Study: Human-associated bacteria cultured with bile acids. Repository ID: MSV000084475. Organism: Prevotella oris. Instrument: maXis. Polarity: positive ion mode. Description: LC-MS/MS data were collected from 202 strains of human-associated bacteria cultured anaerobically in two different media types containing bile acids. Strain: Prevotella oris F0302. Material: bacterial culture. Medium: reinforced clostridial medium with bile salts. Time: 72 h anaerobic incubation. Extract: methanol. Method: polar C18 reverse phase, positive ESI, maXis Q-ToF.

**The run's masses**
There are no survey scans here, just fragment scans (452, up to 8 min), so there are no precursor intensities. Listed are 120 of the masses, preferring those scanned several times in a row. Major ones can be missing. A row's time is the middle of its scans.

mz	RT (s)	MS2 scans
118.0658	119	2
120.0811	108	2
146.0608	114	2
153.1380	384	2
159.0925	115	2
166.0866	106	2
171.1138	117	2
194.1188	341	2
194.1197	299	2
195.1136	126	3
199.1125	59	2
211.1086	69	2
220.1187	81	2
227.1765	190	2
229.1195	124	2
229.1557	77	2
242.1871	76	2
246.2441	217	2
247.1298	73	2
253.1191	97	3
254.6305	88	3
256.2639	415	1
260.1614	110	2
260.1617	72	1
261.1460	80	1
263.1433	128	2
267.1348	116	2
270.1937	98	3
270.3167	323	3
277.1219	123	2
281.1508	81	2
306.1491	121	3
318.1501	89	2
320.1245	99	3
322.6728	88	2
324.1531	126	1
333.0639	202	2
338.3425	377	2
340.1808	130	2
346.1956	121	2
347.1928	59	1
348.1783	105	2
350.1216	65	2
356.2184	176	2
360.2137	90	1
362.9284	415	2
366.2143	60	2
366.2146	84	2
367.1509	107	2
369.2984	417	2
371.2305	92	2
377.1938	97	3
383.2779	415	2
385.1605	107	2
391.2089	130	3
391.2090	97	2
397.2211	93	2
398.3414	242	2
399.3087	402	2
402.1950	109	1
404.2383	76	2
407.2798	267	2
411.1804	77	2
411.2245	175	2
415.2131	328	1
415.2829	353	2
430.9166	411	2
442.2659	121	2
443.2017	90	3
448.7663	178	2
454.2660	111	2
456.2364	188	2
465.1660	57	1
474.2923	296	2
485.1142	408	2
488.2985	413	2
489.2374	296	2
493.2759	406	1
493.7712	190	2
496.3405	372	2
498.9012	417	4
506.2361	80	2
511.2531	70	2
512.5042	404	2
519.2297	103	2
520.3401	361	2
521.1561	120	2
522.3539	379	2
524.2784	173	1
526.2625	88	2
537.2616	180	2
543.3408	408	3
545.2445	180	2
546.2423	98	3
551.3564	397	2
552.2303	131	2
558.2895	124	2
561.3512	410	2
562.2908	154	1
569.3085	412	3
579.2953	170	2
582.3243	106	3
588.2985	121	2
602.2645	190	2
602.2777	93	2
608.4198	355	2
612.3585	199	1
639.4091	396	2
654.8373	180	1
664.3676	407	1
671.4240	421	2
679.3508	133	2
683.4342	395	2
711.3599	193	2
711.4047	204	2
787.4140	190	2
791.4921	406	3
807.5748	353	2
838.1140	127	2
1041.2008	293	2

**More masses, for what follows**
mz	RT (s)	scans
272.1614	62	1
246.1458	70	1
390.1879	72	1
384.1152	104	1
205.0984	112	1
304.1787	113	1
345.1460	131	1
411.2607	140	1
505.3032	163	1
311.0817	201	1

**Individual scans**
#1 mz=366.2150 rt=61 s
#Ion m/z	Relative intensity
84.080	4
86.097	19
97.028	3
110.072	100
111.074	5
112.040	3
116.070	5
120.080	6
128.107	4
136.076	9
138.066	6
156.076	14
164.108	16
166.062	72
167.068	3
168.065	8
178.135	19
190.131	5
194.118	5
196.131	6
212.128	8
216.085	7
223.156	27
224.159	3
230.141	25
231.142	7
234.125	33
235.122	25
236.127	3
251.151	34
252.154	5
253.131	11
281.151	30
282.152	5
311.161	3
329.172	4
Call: Tentatively CCC(C)C(N)C(=O)NC(Cc1cnc[nH]1)C(=O)N1CCCC1C(=O)O or a related isomer (C17H27N5O4, [M+H]+).
Fragment ions:
281.151: C14H21N2O4+ loss of C3H7N3
251.151: C12H19N4O2+
235.122: C16H15N2+
234.125: C12H16N3O2+
230.141: C12H16N5+
223.156: C11H19N4O+
212.128: C11H18NO3+
194.118: C11H16NO2+
178.135: C12H18O+•
166.062: C9H10O3+•
164.108: C10H14NO+
156.076: C6H10N3O2+
138.066: C6H8N3O+
136.076: C8H10NO+
128.107: C7H14NO+
120.080: C8H10N+
110.072: C5H8N3+
86.097: C5H12N+

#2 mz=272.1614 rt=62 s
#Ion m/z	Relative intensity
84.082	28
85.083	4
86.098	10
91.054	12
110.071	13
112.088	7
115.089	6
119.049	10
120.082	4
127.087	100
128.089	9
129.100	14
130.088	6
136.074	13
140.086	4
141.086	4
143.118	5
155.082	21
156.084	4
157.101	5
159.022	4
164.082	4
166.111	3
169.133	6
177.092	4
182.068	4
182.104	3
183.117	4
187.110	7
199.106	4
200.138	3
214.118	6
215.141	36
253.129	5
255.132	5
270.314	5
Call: Tentatively Gly-Pro-Val, CC(C)C(NC(=O)C1CCCN1C(=O)CN)C(=O)O or a related isomer (C12H21N3O4, [M+H]+).
Fragment ions:
255.132: C12H19N2O4+ loss of NH3
214.118: C9H16N3O3+ loss of C3H6O
169.133: C9H17N2O+
155.082: C7H11N2O2+
143.118: C7H15N2O+
127.087: C6H11N2O+
119.049: C8H7O+
110.071: C5H8N3+
91.054: C7H7+

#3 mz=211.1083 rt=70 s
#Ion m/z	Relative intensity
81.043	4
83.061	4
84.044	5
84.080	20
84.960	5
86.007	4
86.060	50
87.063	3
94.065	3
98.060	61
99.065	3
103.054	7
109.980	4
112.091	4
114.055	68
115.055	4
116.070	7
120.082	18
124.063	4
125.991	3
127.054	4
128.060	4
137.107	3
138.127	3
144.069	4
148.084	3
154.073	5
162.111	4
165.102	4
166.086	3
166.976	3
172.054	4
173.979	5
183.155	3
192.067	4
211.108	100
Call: Tentatively Cyclic-Pro-hyp, O=C1C2CC(O)CN2C(=O)C2CCCN12 or a related isomer (C10H14N2O3, [M+H]+). Likely class: Carboxylic acids and derivatives.
Fragment ions:
211.108: C10H15N2O3+ (precursor)
166.086: C9H12NO2+ loss of CH3NO
165.102: C9H13N2O+ loss of CH2O2
137.107: C8H13N2+ loss of C2H2O3
120.082: C8H10N+ loss of C2H5NO3
116.070: C5H10NO2+ loss of C5H5NO
115.055: C9H7+
114.055: C5H8NO2+ loss of C5H7NO
103.054: C8H7+
98.060: C5H8NO+
94.065: C6H8N+
86.060: C4H8NO+
84.080: C5H10N+
84.044: C4H6NO+
83.061: C4H7N2+

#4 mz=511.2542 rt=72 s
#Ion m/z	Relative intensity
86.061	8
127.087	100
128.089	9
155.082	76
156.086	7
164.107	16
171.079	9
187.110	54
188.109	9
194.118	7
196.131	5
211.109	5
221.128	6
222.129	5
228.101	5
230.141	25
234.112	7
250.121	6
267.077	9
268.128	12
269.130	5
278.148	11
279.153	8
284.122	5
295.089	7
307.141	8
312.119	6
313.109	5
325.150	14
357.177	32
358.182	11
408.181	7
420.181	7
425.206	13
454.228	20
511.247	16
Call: Tentatively CC(NC(=O)C1CCCN1C(=O)CNC(=O)C1CC(O)CN1C(=O)C1CCCN1C(=O)CN)C(=O)O or a related isomer (C22H34N6O8, [M+H]+).
Fragment ions:
511.247: C22H35N6O8+ (precursor)
454.228: C20H32N5O7+ loss of C2H3NO
357.177: C15H25N4O6+
325.150: C14H21N4O5+
313.109: C7H17N6O8+
312.119: C13H18N3O6+
307.141: C14H19N4O4+
295.089: C8H15N4O8+
267.077: C15H11N2O3+
234.112: C13H16NO3+
230.141: C12H16N5+
221.128: C12H17N2O2+
194.118: C11H16NO2+
187.110: C11H13N3+•
164.107: C10H14NO+
155.082: C7H11N2O2+
127.087: C6H11N2O+
86.061: C4H8NO+

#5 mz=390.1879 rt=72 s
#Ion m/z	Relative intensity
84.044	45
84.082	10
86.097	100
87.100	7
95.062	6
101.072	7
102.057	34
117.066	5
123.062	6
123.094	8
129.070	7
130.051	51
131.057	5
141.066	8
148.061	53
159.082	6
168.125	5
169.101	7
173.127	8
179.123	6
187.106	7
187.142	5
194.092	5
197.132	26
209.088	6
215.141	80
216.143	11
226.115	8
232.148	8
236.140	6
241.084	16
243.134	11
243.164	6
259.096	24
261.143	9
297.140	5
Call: Tentatively Glu-Leu-Glu, CC(C)CC(NC(=O)C(N)CCC(=O)O)C(=O)NC(CCC(=O)O)C(=O)O or a related isomer (C16H27N3O8, [M+H]+). Likely class: Polypeptides.
Fragment ions:
261.143: C11H21N2O5+
259.096: C15H15O4+
243.134: C11H19N2O4+
241.084: C13H11N3O2+•
236.140: C12H18N3O2+
215.141: C13H17N3+•
197.132: C15H17+
194.092: C9H12N3O2+
169.101: C13H13+
148.061: C5H10NO4+
141.066: C6H9N2O2+
129.070: C10H9+
117.066: C4H9N2O2+
101.072: C4H9N2O+
86.097: C5H12N+
84.044: C4H6NO+

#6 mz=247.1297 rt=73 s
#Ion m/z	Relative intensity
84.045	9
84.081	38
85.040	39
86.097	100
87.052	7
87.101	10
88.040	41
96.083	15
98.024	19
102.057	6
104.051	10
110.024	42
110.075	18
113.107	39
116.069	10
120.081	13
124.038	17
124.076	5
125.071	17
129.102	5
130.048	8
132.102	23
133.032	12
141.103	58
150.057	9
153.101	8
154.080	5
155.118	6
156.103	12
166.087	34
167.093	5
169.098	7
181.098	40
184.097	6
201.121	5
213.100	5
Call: Tentatively aspartylleucine, CC(C)CC(NC(=O)C(N)CC(=O)O)C(=O)O or a related isomer (C10H18N2O5, [M+H]+).
Fragment ions:
184.097: C9H14NO3+ loss of CH5NO2
181.098: C9H13N2O2+
169.098: C8H13N2O2+ loss of C2H6O3
166.087: C9H12NO2+
156.103: C8H14NO2+ loss of C2H5NO3
155.118: C8H15N2O+ loss of C2H4O4
141.103: C7H13N2O+
132.102: C6H14NO2+
129.102: C6H13N2O+
125.071: C6H9N2O+
124.076: C7H10NO+
124.038: C6H6NO2+
120.081: C8H10N+
113.107: C6H13N2+
110.024: C5H4NO2+
98.024: C4H4NO2+
88.040: C3H6NO2+
86.097: C5H12N+
85.040: C3H5N2O+
84.081: C5H10N+
84.045: C4H6NO+

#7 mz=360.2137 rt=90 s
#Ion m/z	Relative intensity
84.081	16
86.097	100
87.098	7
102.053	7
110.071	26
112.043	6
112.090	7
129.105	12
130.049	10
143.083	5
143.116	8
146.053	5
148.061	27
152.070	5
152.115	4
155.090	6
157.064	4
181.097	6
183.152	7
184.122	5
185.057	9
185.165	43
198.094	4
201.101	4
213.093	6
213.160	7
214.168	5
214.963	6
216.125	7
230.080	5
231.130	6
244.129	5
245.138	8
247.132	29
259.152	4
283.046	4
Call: Tentatively Leu-Val-Glu, CC(C)CC(N)C(=O)NC(C(=O)NC(CCC(=O)O)C(=O)O)C(C)C or a related isomer (C16H29N3O6, [M+H]+).
Possible structures for C16H29N3O6 [M+H]+ (probability):
Leu-Val-Glu, CC(C)CC(N)C(=O)NC(C(=O)NC(CCC(=O)O)C(=O)O)C(C)C 28%
Ile-Val-Glu, CCC(C)C(N)C(=O)NC(C(=O)NC(CCC(=O)O)C(=O)O)C(C)C 13%
other 59%
Fragment ions:
247.132: C15H19O3+
245.138: C12H21O5+
244.129: C10H18N3O4+
213.160: C11H21N2O2+
185.165: C10H21N2O+
181.097: C9H13N2O2+
157.064: C11H9O+
152.070: C8H10NO2+
130.049: C5H8NO3+
110.071: C5H8N3+
86.097: C5H12N+
84.081: C5H10N+

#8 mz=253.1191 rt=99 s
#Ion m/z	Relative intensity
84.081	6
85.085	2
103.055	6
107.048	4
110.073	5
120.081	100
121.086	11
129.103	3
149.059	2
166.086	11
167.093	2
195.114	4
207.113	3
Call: Tentatively Ser-phe, NC(CO)C(=O)NC(Cc1ccccc1)C(=O)O or a related isomer (C12H16N2O4, [M+H]+). Likely class: Carboxylic acids and derivatives.
Fragment ions:
166.086: C9H12NO2+ loss of C3H5NO2
120.081: C8H10N+
103.055: C8H7+
84.081: C5H10N+

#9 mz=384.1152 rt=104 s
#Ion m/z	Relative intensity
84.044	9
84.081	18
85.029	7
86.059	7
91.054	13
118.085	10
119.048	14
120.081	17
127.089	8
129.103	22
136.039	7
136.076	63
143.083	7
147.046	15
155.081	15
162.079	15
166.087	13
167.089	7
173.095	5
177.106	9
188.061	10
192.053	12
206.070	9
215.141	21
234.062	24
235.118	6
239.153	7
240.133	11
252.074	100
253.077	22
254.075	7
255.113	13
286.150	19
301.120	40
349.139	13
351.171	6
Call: [M+H]+ of C14H17N5O8; best candidate, uncertain: S-N6-succinyladenosine, O=C(O)CC(Nc1ncnc2c1ncn2C1OC(CO)C(O)C1O)C(=O)O.
Possible structures for C14H17N5O8 [M+H]+ (probability):
S-N6-succinyladenosine, O=C(O)CC(Nc1ncnc2c1ncn2C1OC(CO)C(O)C1O)C(=O)O 60%
Nc1nc2c(c(=O)[nH]1)n(CC=CC(=O)O)c(=O)n2C1OC(CO)C(O)C1O 3%
other 37%
Fragment ions:
255.113: C13H13N5O+•
252.074: C11H12N2O5+•
240.133: C11H18N3O3+
235.118: C11H15N4O2+
192.053: C9H8N2O3+•
162.079: C9H10N2O+•
136.076: C8H10NO+
136.039: C7H6NO2+
120.081: C8H10N+
119.048: C8H7O+
118.085: C5H12NO2+
91.054: C7H7+
86.059: C4H8NO+
84.081: C5H10N+
84.044: C4H6NO+

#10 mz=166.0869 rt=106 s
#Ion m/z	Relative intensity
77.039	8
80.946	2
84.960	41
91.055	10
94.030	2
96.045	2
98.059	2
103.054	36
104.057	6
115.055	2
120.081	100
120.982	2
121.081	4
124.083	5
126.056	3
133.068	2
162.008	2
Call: Likely Phenylalanine, NC(Cc1ccccc1)C(=O)O (C9H11NO2, [M+H]+). A better scan would help confirm this.
Possible structures for C9H11NO2 [M+H]+ (probability):
Phenylalanine, NC(Cc1ccccc1)C(=O)O 80%
other 20%
Fragment ions:
120.081: C8H10N+ phenylalanine immonium
103.054: C8H7+ loss of CH5NO2
77.039: C6H5+ phenyl

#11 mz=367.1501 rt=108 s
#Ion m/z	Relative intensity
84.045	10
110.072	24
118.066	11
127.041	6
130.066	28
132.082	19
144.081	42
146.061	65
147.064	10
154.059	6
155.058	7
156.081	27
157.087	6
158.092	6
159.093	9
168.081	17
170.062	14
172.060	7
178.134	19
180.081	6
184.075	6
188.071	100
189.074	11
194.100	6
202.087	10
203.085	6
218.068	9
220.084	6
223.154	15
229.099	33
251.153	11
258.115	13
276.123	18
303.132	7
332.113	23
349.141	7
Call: C17H22N2O7, [M+H]+: 1-beta-D-Glucopyranosyl-L-tryptophan or an isomer (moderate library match). NC(Cc1cn(C2OC(CO)C(O)C(O)C2O)c2ccccc12)C(=O)O.
Fragment ions:
332.113: C17H18NO6+ loss of H2O + NH3
276.123: C15H18NO4+ loss of C2H5NO3
202.087: C12H12NO2+
188.071: C11H10NO2+
184.075: C12H10NO+
180.081: C13H10N+
172.060: C7H10NO4+
168.081: C12H10N+
156.081: C11H10N+
146.061: C9H8NO+
144.081: C10H10N+
132.082: C9H10N+

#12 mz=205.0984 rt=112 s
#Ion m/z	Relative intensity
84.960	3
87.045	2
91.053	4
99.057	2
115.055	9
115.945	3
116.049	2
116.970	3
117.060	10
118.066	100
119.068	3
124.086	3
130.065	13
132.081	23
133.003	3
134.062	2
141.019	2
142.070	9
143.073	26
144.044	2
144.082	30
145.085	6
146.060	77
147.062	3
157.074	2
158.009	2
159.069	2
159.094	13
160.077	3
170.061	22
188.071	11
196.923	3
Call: Putatively Tryptophan (C11H12N2O2, [M+H]+): NC(Cc1c[nH]c2ccccc12)C(=O)O.
Fragment ions:
188.071: C11H10NO2+ loss of NH3
146.060: C9H8NO+ loss of C2H5NO
143.073: C10H9N+•
132.081: C9H10N+ loss of C2H3NO2
130.065: C9H8N+ indolylmethyl (quinolinium)
118.066: C8H8N+ loss of C3H5NO2
115.055: C9H7+ loss of C2H6N2O2

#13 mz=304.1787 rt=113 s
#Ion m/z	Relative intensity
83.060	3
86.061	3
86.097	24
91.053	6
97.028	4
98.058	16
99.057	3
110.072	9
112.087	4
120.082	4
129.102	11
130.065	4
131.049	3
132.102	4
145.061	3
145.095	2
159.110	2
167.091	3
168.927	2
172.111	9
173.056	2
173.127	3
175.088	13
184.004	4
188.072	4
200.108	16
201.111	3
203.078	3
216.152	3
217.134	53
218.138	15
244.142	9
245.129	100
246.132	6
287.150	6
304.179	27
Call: [M+H]+ of C15H21N5O2; probably N=C(N)NCCCC1NC(=O)C(Cc2ccccc2)NC1=O or a near isomer. Likely class: Carboxylic acids and derivatives.
Fragment ions:
304.179: C15H22N5O2+ (precursor)
287.150: C15H19N4O2+ loss of NH3
245.129: C14H17N2O2+ loss of CH5N3
217.134: C13H17N2O+ loss of C2H5N3O
175.088: C10H11N2O+
132.102: C6H14NO2+
130.065: C9H8N+
129.102: C6H13N2O+
86.097: C5H12N+

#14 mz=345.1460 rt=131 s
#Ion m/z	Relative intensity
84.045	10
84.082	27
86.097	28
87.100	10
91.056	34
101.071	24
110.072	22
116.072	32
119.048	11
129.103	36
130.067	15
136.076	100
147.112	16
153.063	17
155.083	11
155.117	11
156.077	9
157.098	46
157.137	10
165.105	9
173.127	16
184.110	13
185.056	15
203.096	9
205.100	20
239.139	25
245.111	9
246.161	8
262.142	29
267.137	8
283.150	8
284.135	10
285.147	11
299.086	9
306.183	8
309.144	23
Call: Tentatively Tyr-Tyr, NC(Cc1ccc(O)cc1)C(=O)NC(Cc1ccc(O)cc1)C(=O)O or a related isomer (C18H20N2O5, [M+H]+). A better scan would help confirm this.
Possible structures for C18H20N2O5 [M+H]+ (probability):
Tyr-Tyr, NC(Cc1ccc(O)cc1)C(=O)NC(Cc1ccc(O)cc1)C(=O)O 30%
other 70%
Fragment ions:
262.142: C15H20NO3+ loss of C3HNO2
185.056: C7H9N2O4+
157.098: C7H13N2O2+
155.117: C8H15N2O+
136.076: C8H10NO+
101.071: C4H9N2O+
86.097: C5H12N+

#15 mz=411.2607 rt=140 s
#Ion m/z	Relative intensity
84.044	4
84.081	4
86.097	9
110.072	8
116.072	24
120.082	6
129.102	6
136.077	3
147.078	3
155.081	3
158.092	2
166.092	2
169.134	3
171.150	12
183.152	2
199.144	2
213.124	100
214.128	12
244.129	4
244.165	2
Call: [M+H]+ of C20H34N4O5; probably CC(C)C(N)C(=O)NC(C(=O)N1CCCC1C(=O)N1CCCC1C(=O)O)C(C)C or a near isomer.
Fragment ions:
213.124: C10H17N2O3+
171.150: C9H19N2O+
129.102: C6H13N2O+
110.072: C5H8N3+
86.097: C5H12N+
84.044: C4H6NO+

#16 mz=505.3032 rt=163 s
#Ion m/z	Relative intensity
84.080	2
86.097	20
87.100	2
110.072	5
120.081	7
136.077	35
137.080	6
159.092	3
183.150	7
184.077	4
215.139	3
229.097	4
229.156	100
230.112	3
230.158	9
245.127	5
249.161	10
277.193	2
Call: Tentatively CCC(C)C(NC(=O)C1CCCN1C(=O)C(NC(=O)C(N)Cc1ccc(O)cc1)C(C)CC)C(=O)O or a related isomer (C26H40N4O6, [M+H]+).
Possible structures for C26H40N4O6 [M+H]+ (probability):
CCC(C)C(NC(=O)C1CCCN1C(=O)C(NC(=O)C(N)Cc1ccc(O)cc1)C(C)CC)C(=O)O 38%
CCC(C)C(NC(=O)C1CCCN1C(=O)C(CC(C)C)NC(=O)C(N)Cc1ccc(O)cc1)C(=O)O (in silico) 3%
CCC(C)C(NC(=O)C(N)Cc1ccc(O)cc1)C(=O)N1CCCC1C(=O)NC(CC(C)C)C(=O)O (in silico) 3%
other 56%
Fragment ions:
249.161: C14H21N2O2+
245.127: C14H17N2O2+
229.156: C11H21N2O3+
184.077: C12H10NO+
183.150: C10H19N2O+
120.081: C8H10N+
86.097: C5H12N+

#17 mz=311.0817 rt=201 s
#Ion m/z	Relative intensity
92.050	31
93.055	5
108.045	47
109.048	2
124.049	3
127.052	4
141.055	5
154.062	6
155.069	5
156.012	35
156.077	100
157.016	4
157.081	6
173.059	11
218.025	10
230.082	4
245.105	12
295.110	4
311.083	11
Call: [M+H]+ of Sulfadimethoxine (C12H14N4O4S); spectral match. COc1cc(NS(=O)(=O)c2ccc(N)cc2)nc(OC)n1 The isomer Sulfadoxine (COc1ncnc(NS(=O)(=O)c2ccc(N)cc2)c1OC) fits about as well. Class: Benzenoids / Benzene and substituted derivatives.
Fragment ions:
311.083: C12H15N4O4S+ (precursor)
245.105: C12H13N4O2+ loss of H2O2S
218.025: C9H6N4OS+•
156.077: C6H10N3O2+
141.055: C7H9O3+
108.045: C6H6NO+
92.050: C6H6N+

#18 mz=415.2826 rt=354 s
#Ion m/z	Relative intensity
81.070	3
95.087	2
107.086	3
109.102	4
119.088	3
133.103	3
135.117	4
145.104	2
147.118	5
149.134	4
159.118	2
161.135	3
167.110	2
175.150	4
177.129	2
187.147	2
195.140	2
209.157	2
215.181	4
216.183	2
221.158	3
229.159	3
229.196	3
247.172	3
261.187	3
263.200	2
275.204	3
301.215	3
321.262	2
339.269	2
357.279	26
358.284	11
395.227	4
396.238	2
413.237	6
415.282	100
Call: [M+Na]+ of C24H40O4: ChenoDeoxyCholic acid, CC(CCC(=O)O)C1CCC2C3C(O)CC4CC(O)CCC4(C)C3CCC12C, or an isomer much like it. Likely class: Steroids and steroid derivatives.
Fragment ions:
415.282: C24H40NaO4+ (precursor)
357.279: C24H37O2+
339.269: C24H35O+
263.200: C17H27O2+
229.196: C17H25+
229.159: C16H21O+
215.181: C16H23+
135.117: C10H15+
109.102: C8H13+
107.086: C8H11+
81.070: C6H9+

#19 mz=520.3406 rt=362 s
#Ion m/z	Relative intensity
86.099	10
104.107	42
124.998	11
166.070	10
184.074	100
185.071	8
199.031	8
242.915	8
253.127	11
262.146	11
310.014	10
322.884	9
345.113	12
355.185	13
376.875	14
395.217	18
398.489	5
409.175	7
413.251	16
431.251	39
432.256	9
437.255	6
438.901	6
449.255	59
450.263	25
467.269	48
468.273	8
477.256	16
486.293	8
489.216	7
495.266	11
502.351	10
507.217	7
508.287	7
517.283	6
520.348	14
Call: lysophosphatidylcholine; LPC 18:2; C26H50NO7P; [M+H]+.
Fragment ions:
450.263: C21H41NO7P+ loss of C5H10
395.217: C18H36O7P+
184.074: C5H15NO4P+
104.107: C5H14NO+

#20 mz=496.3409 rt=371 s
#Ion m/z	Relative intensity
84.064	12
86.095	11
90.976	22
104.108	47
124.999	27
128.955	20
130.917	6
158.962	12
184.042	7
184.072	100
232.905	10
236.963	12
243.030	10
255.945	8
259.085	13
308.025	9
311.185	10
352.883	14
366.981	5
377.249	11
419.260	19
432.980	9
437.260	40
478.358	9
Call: Fragments are those of a lysophosphatidylcholine. Mass fits LPC 16:0, C24H50NO7P, as [M+H]+.
Fragment ions:
124.999: C2H6O4P+
104.108: C5H14NO+

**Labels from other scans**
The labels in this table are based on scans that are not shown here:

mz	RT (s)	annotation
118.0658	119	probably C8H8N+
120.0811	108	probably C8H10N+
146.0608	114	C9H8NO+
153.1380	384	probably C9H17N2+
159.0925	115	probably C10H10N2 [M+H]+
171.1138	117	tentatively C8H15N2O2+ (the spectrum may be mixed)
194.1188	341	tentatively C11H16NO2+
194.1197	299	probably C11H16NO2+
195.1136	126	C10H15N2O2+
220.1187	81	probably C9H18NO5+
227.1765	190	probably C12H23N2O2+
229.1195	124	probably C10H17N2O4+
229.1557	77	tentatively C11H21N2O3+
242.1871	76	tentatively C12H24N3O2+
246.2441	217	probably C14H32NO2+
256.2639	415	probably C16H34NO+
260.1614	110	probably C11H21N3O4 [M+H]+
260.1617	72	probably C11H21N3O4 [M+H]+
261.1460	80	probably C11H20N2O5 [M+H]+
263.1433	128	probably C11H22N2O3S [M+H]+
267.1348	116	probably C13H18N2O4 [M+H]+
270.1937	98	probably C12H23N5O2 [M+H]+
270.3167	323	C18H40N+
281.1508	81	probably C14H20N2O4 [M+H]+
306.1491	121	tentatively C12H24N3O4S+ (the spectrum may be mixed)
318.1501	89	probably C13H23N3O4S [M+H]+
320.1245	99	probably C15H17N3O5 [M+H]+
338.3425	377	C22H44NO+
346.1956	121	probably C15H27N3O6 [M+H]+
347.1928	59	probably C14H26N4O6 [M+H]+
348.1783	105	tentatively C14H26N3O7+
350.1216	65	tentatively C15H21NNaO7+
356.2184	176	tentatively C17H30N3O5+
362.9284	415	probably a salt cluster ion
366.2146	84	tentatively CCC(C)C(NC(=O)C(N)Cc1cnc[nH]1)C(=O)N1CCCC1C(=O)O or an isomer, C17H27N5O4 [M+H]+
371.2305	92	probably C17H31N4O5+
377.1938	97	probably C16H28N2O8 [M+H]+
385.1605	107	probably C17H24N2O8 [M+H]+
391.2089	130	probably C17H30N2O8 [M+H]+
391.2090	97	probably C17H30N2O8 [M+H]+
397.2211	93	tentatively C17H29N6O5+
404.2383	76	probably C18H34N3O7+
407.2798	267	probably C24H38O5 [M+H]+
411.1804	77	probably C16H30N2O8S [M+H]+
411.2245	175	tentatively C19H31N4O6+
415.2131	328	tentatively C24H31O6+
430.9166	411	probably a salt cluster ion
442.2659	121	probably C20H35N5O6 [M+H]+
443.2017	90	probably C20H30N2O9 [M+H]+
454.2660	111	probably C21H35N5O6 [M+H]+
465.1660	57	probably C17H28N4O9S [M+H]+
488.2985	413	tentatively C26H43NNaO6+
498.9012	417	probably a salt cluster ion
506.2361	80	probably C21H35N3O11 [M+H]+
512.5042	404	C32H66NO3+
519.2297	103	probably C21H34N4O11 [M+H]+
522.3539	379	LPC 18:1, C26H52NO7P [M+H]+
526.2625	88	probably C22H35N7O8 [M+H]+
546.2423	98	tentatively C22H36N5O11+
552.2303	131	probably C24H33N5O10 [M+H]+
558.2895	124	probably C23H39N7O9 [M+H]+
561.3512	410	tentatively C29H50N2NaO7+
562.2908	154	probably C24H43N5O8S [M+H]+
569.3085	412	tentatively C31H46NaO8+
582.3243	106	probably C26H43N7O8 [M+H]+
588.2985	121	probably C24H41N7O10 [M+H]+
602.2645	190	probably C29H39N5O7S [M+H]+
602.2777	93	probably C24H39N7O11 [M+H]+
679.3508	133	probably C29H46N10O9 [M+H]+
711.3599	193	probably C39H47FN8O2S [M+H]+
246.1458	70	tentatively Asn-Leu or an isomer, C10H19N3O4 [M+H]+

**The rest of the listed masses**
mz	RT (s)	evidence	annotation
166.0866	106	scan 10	likely Phenylalanine, C9H11NO2 [M+H]+
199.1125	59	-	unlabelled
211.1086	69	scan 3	tentatively Cyclic-Pro-hyp or an isomer, C10H14N2O3 [M+H]+
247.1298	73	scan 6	tentatively aspartylleucine or an isomer, C10H18N2O5 [M+H]+
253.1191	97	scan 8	tentatively Ser-phe or an isomer, C12H16N2O4 [M+H]+
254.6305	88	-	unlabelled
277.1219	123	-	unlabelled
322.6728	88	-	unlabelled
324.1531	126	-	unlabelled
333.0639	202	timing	probably [M+Na]+ of the molecule that gives 311.0817 (putatively Sulfadimethoxine or an isomer), often an added standard
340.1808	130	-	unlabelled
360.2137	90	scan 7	tentatively Leu-Val-Glu or an isomer, C16H29N3O6 [M+H]+
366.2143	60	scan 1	tentatively CCC(C)C(N)C(=O)NC(Cc1cnc[nH]1)C(=O)N1CCCC1C(=O)O or an isomer, C17H27N5O4 [M+H]+
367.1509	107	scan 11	tentatively 1-beta-D-Glucopyranosyl-L-tryptophan or an isomer, C17H22N2O7 [M+H]+
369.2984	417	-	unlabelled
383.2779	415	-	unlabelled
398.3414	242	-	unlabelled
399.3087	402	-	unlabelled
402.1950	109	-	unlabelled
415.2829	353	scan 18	ChenoDeoxyCholic acid or an isomer, C24H40O4 [M+Na]+
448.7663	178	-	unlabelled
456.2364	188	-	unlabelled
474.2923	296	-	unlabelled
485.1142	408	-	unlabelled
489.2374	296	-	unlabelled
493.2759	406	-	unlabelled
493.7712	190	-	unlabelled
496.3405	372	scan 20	LPC 16:0, C24H50NO7P [M+H]+
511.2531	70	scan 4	tentatively CC(NC(=O)C1CCCN1C(=O)CNC(=O)C1CC(O)CN1C(=O)C1CCCN1C(=O)CN)C(=O)O or an isomer, C22H34N6O8 [M+H]+
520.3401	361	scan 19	LPC 18:2, C26H50NO7P [M+H]+
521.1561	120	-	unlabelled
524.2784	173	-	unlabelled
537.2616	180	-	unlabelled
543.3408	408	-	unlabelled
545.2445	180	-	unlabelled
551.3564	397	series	likely an ethoxylated polymer, in a series 44.026 Da apart in neutral mass
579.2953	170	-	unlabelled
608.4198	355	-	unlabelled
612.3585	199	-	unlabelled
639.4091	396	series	likely an ethoxylated polymer, in a series 44.026 Da apart in neutral mass
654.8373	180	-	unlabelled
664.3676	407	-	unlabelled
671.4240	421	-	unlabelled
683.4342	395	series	likely an ethoxylated polymer, in a series 44.026 Da apart in neutral mass
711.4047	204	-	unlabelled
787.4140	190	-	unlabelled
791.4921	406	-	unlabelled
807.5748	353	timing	probably [2M+Na]+ of the molecule that gives 415.2829 (ChenoDeoxyCholic acid or an isomer)
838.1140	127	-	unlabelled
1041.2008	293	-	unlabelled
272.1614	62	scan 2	tentatively Gly-Pro-Val or an isomer, C12H21N3O4 [M+H]+
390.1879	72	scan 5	tentatively Glu-Leu-Glu or an isomer, C16H27N3O8 [M+H]+
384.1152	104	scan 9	tentatively S-N6-succinyladenosine, C14H17N5O8 [M+H]+
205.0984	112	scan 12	putatively Tryptophan, C11H12N2O2 [M+H]+
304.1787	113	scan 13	likely N=C(N)NCCCC1NC(=O)C(Cc2ccccc2)NC1=O or an isomer, C15H21N5O2 [M+H]+
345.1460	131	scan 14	tentatively Tyr-Tyr or an isomer, C18H20N2O5 [M+H]+
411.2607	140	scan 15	likely CC(C)C(N)C(=O)NC(C(=O)N1CCCC1C(=O)N1CCCC1C(=O)O)C(C)C or an isomer, C20H34N4O5 [M+H]+
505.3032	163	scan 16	tentatively CCC(C)C(NC(=O)C1CCCN1C(=O)C(NC(=O)C(N)Cc1ccc(O)cc1)C(C)CC)C(=O)O or an isomer, C26H40N4O6 [M+H]+
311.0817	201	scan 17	putatively Sulfadimethoxine or an isomer, C12H14N4O4S [M+H]+, often an added standard

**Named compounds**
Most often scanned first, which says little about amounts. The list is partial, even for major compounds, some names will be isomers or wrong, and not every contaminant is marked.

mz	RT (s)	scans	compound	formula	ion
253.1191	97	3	tentatively Ser-phe or an isomer	C12H16N2O4	[M+H]+
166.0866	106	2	likely Phenylalanine	C9H11NO2	[M+H]+
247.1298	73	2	tentatively aspartylleucine or an isomer	C10H18N2O5	[M+H]+
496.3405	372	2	LPC 16:0	C24H50NO7P	[M+H]+
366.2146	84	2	tentatively CCC(C)C(NC(=O)C(N)Cc1cnc[nH]1)C(=O)N1CCCC1C(=O)O or an isomer	C17H27N5O4	[M+H]+
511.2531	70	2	tentatively CC(NC(=O)C1CCCN1C(=O)CNC(=O)C1CC(O)CN1C(=O)C1CCCN1C(=O)CN)C(=O)O or an isomer	C22H34N6O8	[M+H]+
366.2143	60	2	tentatively CCC(C)C(N)C(=O)NC(Cc1cnc[nH]1)C(=O)N1CCCC1C(=O)O or an isomer	C17H27N5O4	[M+H]+
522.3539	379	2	LPC 18:1	C26H52NO7P	[M+H]+
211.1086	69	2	tentatively Cyclic-Pro-hyp or an isomer	C10H14N2O3	[M+H]+
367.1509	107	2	tentatively 1-beta-D-Glucopyranosyl-L-tryptophan or an isomer	C17H22N2O7	[M+H]+
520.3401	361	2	LPC 18:2	C26H50NO7P	[M+H]+
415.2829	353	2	ChenoDeoxyCholic acid or an isomer	C24H40O4	[M+Na]+
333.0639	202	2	putatively Sulfadimethoxine or an isomer, often an added standard	C12H14N4O4S	probably [M+Na]+
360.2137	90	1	tentatively Leu-Val-Glu or an isomer	C16H29N3O6	[M+H]+
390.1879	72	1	tentatively Glu-Leu-Glu or an isomer	C16H27N3O8	[M+H]+
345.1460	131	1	tentatively Tyr-Tyr or an isomer	C18H20N2O5	[M+H]+
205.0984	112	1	putatively Tryptophan	C11H12N2O2	[M+H]+
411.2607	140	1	likely CC(C)C(N)C(=O)NC(C(=O)N1CCCC1C(=O)N1CCCC1C(=O)O)C(C)C or an isomer	C20H34N4O5	[M+H]+
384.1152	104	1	tentatively S-N6-succinyladenosine	C14H17N5O8	[M+H]+
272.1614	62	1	tentatively Gly-Pro-Val or an isomer	C12H21N3O4	[M+H]+
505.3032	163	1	tentatively CCC(C)C(NC(=O)C1CCCN1C(=O)C(NC(=O)C(N)Cc1ccc(O)cc1)C(C)CC)C(=O)O or an isomer	C26H40N4O6	[M+H]+
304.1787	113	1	likely N=C(N)NCCCC1NC(=O)C(Cc2ccccc2)NC1=O or an isomer	C15H21N5O2	[M+H]+
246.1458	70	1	tentatively Asn-Leu or an isomer	C10H19N3O4	[M+H]+